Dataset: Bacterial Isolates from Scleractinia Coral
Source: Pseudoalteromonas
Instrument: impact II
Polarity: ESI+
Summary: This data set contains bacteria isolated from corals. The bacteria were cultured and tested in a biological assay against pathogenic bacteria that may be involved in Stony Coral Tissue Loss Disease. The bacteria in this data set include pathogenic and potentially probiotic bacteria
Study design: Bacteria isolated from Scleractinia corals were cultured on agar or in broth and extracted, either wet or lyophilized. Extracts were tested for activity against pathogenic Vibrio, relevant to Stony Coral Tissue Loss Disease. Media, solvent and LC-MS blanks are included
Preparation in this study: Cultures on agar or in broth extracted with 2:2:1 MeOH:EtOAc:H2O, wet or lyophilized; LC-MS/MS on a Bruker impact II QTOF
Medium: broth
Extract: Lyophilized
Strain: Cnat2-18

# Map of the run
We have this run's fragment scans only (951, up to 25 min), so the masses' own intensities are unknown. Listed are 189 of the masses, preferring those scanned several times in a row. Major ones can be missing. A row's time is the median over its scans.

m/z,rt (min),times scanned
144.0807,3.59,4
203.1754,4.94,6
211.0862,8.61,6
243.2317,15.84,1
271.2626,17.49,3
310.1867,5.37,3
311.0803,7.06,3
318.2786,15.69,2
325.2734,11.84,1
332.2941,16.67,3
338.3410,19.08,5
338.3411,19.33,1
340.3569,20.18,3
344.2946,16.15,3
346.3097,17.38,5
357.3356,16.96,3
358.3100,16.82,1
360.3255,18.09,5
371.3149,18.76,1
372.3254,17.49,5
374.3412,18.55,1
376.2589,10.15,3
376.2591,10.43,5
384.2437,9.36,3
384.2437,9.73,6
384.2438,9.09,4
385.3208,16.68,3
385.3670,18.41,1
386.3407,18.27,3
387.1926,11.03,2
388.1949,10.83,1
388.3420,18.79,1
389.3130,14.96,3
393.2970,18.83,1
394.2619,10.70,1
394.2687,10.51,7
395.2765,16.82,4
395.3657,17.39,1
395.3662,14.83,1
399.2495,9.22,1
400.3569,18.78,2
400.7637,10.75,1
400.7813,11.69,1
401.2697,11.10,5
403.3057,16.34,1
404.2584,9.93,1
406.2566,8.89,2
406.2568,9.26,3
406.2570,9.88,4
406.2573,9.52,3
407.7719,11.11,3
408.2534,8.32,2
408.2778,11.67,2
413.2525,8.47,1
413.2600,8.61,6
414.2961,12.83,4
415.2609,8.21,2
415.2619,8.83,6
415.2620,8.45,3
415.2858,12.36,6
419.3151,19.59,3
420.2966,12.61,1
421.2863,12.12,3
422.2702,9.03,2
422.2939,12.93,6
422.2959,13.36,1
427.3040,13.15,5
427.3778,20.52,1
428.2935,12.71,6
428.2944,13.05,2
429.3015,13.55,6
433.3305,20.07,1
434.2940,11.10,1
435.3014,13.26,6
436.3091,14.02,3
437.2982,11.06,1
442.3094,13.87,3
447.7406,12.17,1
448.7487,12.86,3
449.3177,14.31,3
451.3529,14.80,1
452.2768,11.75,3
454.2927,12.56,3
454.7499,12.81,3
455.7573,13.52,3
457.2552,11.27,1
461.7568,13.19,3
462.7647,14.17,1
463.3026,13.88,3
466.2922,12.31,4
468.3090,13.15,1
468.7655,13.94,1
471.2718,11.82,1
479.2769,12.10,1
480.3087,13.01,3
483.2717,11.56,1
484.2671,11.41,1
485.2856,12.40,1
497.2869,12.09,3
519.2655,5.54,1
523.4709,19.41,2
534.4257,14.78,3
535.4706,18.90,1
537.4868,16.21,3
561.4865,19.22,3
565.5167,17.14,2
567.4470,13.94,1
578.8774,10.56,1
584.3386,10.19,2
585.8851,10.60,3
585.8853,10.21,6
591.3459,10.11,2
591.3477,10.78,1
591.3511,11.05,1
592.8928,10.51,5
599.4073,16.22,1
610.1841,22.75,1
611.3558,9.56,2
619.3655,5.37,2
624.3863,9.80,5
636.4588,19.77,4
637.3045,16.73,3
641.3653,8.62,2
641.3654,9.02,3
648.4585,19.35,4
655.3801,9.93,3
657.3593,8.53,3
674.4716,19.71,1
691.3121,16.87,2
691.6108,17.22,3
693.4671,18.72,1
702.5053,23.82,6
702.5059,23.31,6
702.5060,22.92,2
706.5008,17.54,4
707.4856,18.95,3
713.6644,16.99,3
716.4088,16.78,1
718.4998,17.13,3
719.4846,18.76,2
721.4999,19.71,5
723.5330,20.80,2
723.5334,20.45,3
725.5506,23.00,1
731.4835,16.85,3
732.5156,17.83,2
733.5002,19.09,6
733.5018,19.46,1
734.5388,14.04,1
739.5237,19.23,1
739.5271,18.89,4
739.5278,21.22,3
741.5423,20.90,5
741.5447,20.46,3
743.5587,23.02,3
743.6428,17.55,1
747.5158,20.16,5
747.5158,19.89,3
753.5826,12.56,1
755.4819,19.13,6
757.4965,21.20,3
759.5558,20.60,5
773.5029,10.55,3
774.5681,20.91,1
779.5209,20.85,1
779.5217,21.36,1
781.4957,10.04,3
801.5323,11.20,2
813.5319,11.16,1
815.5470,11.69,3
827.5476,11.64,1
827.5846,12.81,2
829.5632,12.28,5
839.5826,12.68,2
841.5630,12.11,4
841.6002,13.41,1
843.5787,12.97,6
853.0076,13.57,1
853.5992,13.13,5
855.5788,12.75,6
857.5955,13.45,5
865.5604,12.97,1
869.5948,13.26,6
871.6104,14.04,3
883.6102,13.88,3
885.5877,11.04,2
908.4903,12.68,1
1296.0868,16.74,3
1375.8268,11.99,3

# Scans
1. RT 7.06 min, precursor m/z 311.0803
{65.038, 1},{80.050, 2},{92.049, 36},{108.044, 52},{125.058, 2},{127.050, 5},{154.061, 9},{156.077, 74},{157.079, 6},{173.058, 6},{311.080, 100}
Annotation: C12H14N4O4S, seen as [M+H]+. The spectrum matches Sulfadimethoxine, COc1cc(NS(=O)(=O)c2ccc(N)cc2)nc(OC)n1 (MSI level 2).

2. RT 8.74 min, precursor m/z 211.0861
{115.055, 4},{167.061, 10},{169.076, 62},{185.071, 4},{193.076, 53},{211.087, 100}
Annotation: Neutral losses: H2O to 193.076, C2H2O to 169.076. [M+H]+ of C13H10N2O, probably 1-acetyl beta carboline, CC(=O)c1nccc2c1[nH]c1ccccc12.
Chance of each structure for C13H10N2O [M+H]+: 0.74 1-acetyl beta carboline, CC(=O)c1nccc2c1[nH]c1ccccc12; 0.05 1-(3H-benzo[e]benzimidazol-2-yl)ethanone, CC(=O)c1nc2c(ccc3ccccc32)[nH]1; 0.21 other

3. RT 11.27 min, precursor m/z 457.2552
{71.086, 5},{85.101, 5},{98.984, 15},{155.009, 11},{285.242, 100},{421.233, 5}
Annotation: Assigned ions: 285.242 C17H33O3+, 155.009 C3H8O5P+, 98.984 H4O4P+, 85.101 C6H13+. Tentatively the lipid LPG 14:0 (C20H41O9P, [M+H]+).

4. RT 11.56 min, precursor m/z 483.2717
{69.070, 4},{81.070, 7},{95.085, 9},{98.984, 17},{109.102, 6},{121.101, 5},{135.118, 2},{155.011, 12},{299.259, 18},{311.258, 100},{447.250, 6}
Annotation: Assigned product ions: 311.258 C19H35O3+, 299.259 C18H35O3+. Tentatively the lipid LPG 16:1 (C22H43O9P, [M+H]+).

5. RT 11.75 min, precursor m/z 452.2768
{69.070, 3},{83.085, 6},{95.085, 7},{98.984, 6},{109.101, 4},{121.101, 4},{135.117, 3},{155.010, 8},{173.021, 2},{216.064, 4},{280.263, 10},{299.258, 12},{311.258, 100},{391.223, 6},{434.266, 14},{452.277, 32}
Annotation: Peaks explained: 434.266 C21H41NO6P+, 311.258 C19H35O3+. Fragments are those of a lysophosphatidylethanolamine. Mass fits LPE 16:1, C21H42NO7P, as [M+H]+. Double-bond position and branching are not determined.

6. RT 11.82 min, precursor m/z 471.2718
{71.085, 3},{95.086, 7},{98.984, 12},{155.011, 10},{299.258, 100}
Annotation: [M+H]+ of LPG 15:0, C21H43O9P.

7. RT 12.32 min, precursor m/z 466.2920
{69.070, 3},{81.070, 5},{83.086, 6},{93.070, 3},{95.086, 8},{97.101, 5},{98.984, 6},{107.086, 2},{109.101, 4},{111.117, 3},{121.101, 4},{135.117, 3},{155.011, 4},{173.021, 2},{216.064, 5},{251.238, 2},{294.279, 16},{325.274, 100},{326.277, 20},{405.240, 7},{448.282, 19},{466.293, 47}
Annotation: Assigned ions: 448.282 C22H43NO6P+, 325.274 C20H37O3+, 294.279 C19H36NO+, 95.086 C7H11+. lysophosphatidylethanolamine; LPE 17:1; C22H44NO7P; [M+H]+.

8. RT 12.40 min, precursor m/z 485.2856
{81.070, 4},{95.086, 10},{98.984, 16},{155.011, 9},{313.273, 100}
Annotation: Fragments: 313.273 C19H37O3+, 155.011 C3H8O5P+, 98.984 H4O4P+, 95.086 C7H11+. Tentatively the lipid LPG 16:0 (C22H45O9P, [M+H]+).

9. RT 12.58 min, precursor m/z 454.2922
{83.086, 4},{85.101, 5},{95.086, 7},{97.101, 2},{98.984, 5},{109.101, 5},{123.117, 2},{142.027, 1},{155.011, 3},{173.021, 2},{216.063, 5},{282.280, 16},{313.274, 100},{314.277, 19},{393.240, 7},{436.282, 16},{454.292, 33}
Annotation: Peaks explained: 436.282 C21H43NO6P+, 313.274 C19H37O3+, 282.280 C18H36NO+. LPE 16:0, C21H44NO7P, [M+H]+; lysophosphatidylethanolamine by its class-specific fragments.

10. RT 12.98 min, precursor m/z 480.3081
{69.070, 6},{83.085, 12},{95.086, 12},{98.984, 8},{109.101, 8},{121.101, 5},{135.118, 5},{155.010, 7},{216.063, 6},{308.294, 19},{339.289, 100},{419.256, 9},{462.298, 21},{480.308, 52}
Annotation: Fragment formulas: 462.298 C23H45NO6P+, 419.256 C21H40O6P+, 339.289 C21H39O3+, 308.294 C20H38NO+, 95.086 C7H11+, 83.085 C6H11+. lysophosphatidylethanolamine; LPE 18:1; C23H46NO7P; [M+H]+.

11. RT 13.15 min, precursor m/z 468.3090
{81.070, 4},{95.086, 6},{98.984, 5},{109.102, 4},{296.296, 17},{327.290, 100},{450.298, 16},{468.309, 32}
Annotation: Level 3: LPE 17:0 | C22H46NO7P | [M+H]+.

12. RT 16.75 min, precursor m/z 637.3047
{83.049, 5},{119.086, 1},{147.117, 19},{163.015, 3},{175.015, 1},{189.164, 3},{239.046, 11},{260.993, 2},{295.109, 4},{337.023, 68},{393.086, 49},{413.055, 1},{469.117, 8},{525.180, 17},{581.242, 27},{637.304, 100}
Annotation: Neutral losses: C4H8 to 581.242. [M+H]+ of C33H50O8P2; best candidate, uncertain: CC(C)(C)c1ccc(OP2(=O)OCC3(CO2)COP(=O)(Oc2ccc(C(C)(C)C)cc2C(C)(C)C)OC3)c(C(C)(C)C)c1.
Chance of each structure for C33H50O8P2 [M+H]+: 0.64 CC(C)(C)c1ccc(OP2(=O)OCC3(CO2)COP(=O)(Oc2ccc(C(C)(C)C)cc2C(C)(C)C)OC3)c(C(C)(C)C)c1; 0.36 other

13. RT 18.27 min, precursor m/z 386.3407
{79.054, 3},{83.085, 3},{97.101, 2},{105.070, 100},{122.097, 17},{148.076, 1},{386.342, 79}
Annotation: Tentatively the lipid FA 18:1 amide of phenethylamine (C26H43NO, [M+H]+).

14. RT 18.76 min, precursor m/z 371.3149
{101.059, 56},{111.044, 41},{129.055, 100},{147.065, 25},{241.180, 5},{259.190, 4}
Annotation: Peaks explained: 129.055 C6H9O3+, 111.044 C6H7O2+, 101.059 C5H9O2+. C22H42O4, seen as [M+H]+. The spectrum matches Di(2-ethylhexyl) adipate, CCCCC(CC)COC(=O)CCCCC(=O)OCC(CC)CCCC (MSI level 2).

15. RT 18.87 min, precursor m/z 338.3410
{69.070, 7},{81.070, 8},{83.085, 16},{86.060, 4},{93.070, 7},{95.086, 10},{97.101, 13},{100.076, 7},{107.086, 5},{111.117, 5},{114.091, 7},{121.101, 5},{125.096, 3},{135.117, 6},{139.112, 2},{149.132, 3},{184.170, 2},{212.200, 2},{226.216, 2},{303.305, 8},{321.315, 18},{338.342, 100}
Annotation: Level 3: C22H43NO | [M+H]+ | FA 22:1 amide or isomer.

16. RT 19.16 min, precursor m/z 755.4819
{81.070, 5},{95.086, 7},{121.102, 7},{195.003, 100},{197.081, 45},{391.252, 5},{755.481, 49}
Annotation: Fragment formulas: 197.081 C10H13O4+, 195.003 C3H9NaO6P+, 121.102 C9H13+, 95.086 C7H11+, 81.070 C6H9+. Likely formula C39H73O10P ([M+Na]+, ion C39H73NaO10P+).

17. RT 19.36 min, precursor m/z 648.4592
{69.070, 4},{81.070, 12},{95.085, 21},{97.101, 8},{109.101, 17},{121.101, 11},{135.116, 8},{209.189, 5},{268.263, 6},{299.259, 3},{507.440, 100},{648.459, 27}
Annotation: Level 3: PE 29:1 | C34H66NO8P | [M+H]+. Sum composition; the individual chains are not resolved.

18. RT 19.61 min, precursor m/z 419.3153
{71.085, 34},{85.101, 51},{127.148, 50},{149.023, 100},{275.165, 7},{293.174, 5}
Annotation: Likely Diisononyl phthalate, CC(C)CCCCCCOC(=O)c1ccccc1C(=O)OCCCCCCC(C)C or a close isomer (C26H42O4, [M+H]+).

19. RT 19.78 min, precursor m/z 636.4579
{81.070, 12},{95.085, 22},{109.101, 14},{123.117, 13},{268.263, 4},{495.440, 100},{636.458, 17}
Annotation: Peaks explained: 495.440 C31H59O4+, 109.101 C8H13+, 95.085 C7H11+. [M+H]+ of PE 28:0, C33H66NO8P (rule-based lipid annotation). Sum composition; the individual chains are not resolved.

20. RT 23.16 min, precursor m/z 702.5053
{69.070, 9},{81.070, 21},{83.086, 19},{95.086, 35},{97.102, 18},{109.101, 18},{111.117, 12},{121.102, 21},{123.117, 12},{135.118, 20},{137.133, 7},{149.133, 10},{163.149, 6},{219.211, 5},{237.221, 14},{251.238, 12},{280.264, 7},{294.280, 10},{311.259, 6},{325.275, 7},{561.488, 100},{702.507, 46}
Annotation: PE 33:2, C38H72NO8P, [M+H]+; phosphatidylethanolamine by its class-specific fragments.

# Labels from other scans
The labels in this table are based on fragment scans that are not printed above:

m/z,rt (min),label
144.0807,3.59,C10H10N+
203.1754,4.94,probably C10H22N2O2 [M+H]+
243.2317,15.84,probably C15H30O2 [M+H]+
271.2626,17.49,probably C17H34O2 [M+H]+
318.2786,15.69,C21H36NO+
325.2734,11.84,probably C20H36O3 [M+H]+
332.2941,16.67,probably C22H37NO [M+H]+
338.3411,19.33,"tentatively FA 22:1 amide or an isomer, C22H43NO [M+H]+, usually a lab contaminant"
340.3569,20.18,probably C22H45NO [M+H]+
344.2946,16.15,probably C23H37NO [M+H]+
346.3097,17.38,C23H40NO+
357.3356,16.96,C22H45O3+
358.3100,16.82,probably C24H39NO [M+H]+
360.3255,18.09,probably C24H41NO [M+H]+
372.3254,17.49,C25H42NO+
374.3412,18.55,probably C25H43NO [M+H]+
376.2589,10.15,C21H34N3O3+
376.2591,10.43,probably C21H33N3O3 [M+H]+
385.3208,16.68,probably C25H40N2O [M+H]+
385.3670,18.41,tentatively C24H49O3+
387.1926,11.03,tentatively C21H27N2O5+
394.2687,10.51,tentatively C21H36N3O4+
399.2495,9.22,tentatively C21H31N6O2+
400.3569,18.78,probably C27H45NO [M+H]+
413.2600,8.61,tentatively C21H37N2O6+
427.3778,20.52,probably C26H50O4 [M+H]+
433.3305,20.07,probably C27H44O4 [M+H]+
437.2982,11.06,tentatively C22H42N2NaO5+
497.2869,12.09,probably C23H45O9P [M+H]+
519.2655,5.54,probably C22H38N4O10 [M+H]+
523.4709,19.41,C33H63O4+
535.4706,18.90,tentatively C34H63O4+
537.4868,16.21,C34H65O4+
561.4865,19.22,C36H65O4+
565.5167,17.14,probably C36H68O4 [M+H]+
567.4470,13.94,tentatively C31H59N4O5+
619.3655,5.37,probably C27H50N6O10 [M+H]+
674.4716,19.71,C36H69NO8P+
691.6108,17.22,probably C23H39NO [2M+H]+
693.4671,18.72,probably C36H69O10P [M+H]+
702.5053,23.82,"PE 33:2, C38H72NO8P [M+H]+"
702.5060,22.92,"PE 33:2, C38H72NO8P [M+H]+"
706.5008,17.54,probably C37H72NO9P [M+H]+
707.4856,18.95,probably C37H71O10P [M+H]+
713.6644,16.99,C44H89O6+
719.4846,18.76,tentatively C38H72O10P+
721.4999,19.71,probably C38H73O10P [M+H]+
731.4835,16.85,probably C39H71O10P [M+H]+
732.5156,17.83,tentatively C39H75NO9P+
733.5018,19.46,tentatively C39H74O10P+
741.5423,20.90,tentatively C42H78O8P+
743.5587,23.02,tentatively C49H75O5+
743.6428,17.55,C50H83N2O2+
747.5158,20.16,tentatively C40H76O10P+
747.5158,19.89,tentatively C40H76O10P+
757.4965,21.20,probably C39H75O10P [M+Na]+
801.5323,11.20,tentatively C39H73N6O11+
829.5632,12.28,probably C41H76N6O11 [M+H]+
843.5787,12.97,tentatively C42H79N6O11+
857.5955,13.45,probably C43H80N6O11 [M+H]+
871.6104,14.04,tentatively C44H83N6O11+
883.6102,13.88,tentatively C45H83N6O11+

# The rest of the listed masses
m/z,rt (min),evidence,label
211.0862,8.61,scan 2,"likely 1-acetyl beta carboline, C13H10N2O [M+H]+"
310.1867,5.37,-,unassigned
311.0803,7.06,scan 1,"putatively Sulfadimethoxine, C12H14N4O4S [M+H]+, often an added standard"
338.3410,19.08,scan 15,"tentatively FA 22:1 amide or an isomer, C22H43NO [M+H]+, usually a lab contaminant"
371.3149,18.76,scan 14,"putatively Di(2-ethylhexyl) adipate, C22H42O4 [M+H]+, usually a lab contaminant"
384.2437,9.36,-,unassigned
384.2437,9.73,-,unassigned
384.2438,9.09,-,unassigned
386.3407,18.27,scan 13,"tentatively FA 18:1 amide of phenethylamine, C26H43NO [M+H]+"
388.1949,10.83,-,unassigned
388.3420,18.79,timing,"probably [M+NH4]+ of the molecule that gives 371.3149 (putatively Di(2-ethylhexyl) adipate), usually a lab contaminant"
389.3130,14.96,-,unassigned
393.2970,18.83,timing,"probably [M+Na]+ of the molecule that gives 371.3149 (putatively Di(2-ethylhexyl) adipate), usually a lab contaminant"
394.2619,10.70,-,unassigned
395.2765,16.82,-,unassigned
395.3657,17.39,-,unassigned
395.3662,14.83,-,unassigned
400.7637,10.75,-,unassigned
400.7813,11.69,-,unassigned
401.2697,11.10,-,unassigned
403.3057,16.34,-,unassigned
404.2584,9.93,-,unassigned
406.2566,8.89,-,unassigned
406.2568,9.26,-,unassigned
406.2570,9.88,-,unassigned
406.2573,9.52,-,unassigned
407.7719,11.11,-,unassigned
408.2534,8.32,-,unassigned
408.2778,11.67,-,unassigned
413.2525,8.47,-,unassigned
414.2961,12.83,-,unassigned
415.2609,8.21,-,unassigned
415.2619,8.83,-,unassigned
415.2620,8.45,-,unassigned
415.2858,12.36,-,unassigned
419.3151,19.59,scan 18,"likely Diisononyl phthalate or an isomer, C26H42O4 [M+H]+, usually a lab contaminant"
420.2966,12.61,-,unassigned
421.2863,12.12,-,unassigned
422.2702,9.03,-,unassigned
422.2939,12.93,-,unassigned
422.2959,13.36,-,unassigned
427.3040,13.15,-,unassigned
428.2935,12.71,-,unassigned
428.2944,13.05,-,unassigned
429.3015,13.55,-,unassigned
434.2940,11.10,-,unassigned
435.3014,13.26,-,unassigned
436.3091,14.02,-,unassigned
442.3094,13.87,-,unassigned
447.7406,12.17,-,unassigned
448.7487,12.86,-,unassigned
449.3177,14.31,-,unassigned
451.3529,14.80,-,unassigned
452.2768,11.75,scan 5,"LPE 16:1, C21H42NO7P [M+H]+"
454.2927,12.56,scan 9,"LPE 16:0, C21H44NO7P [M+H]+"
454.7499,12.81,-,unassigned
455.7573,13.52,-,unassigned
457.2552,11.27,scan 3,"tentatively LPG 14:0, C20H41O9P [M+H]+"
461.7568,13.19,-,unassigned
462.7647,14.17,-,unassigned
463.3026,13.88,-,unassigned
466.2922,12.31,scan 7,"LPE 17:1, C22H44NO7P [M+H]+"
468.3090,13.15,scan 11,"LPE 17:0, C22H46NO7P [M+H]+"
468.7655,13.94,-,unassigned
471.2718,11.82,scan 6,"LPG 15:0, C21H43O9P [M+H]+"
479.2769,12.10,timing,probably [M+H-H2O]+ of the molecule that gives 497.2869 (C23H45O9P)
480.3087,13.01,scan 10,"LPE 18:1, C23H46NO7P [M+H]+"
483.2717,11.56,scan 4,"tentatively LPG 16:1, C22H43O9P [M+H]+"
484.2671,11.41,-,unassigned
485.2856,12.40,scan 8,"tentatively LPG 16:0, C22H45O9P [M+H]+"
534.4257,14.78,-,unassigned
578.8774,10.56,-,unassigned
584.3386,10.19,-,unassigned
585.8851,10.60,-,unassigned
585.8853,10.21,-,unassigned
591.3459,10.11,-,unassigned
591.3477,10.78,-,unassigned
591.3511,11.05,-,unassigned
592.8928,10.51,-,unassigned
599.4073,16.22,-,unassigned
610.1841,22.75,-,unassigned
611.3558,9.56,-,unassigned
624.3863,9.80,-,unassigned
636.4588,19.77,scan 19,"PE 28:0, C33H66NO8P [M+H]+"
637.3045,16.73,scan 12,"tentatively CC(C)(C)c1ccc(OP2(=O)OCC3(CO2)COP(=O)(Oc2ccc(C(C)(C)C)cc2C(C)(C)C)OC3)c(C(C)(C)C)c1, C33H50O8P2 [M+H]+, usually a lab contaminant"
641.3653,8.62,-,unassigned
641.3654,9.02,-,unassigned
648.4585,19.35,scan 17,"PE 29:1, C34H66NO8P [M+H]+"
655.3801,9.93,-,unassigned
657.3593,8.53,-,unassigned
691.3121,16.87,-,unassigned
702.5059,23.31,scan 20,"PE 33:2, C38H72NO8P [M+H]+"
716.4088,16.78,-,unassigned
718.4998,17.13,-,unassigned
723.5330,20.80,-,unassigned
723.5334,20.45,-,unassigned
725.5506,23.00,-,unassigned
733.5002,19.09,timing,probably [M+H]+ of the molecule that gives 755.4819 (C39H73O10P)
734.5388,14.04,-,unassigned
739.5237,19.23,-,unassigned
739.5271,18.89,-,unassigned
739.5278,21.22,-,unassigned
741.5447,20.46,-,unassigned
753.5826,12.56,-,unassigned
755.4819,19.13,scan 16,probably C39H73O10P [M+Na]+
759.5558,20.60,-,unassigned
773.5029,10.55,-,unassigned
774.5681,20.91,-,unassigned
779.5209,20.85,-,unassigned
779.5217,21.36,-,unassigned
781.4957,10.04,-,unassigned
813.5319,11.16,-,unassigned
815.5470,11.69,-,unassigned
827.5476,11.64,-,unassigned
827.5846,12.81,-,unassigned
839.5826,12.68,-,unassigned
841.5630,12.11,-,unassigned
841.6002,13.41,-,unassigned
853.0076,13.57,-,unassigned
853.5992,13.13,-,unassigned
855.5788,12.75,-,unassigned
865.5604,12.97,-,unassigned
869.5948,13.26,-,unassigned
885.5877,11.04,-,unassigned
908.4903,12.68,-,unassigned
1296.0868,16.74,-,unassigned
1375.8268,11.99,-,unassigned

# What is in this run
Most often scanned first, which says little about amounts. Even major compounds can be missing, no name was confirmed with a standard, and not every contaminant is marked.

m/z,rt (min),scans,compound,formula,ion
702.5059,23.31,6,PE 33:2,C38H72NO8P,[M+H]+
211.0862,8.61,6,likely 1-acetyl beta carboline,C13H10N2O,[M+H]+
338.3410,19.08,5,"tentatively FA 22:1 amide or an isomer, usually a lab contaminant",C22H43NO,[M+H]+
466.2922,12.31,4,LPE 17:1,C22H44NO7P,[M+H]+
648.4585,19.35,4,PE 29:1,C34H66NO8P,[M+H]+
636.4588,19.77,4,PE 28:0,C33H66NO8P,[M+H]+
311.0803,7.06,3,"putatively Sulfadimethoxine, often an added standard",C12H14N4O4S,[M+H]+
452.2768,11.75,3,LPE 16:1,C21H42NO7P,[M+H]+
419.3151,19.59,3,"likely Diisononyl phthalate or an isomer, usually a lab contaminant",C26H42O4,[M+H]+
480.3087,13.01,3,LPE 18:1,C23H46NO7P,[M+H]+
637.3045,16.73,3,"tentatively CC(C)(C)c1ccc(OP2(=O)OCC3(CO2)COP(=O)(Oc2ccc(C(C)(C)C)cc2C(C)(C)C)OC3)c(C(C)(C)C)c1, usually a lab contaminant",C33H50O8P2,[M+H]+
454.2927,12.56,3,LPE 16:0,C21H44NO7P,[M+H]+
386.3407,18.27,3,tentatively FA 18:1 amide of phenethylamine,C26H43NO,[M+H]+
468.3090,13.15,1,LPE 17:0,C22H46NO7P,[M+H]+
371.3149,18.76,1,"putatively Di(2-ethylhexyl) adipate, usually a lab contaminant",C22H42O4,[M+H]+
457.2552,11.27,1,tentatively LPG 14:0,C20H41O9P,[M+H]+
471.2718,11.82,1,LPG 15:0,C21H43O9P,[M+H]+
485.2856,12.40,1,tentatively LPG 16:0,C22H45O9P,[M+H]+
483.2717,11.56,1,tentatively LPG 16:1,C22H43O9P,[M+H]+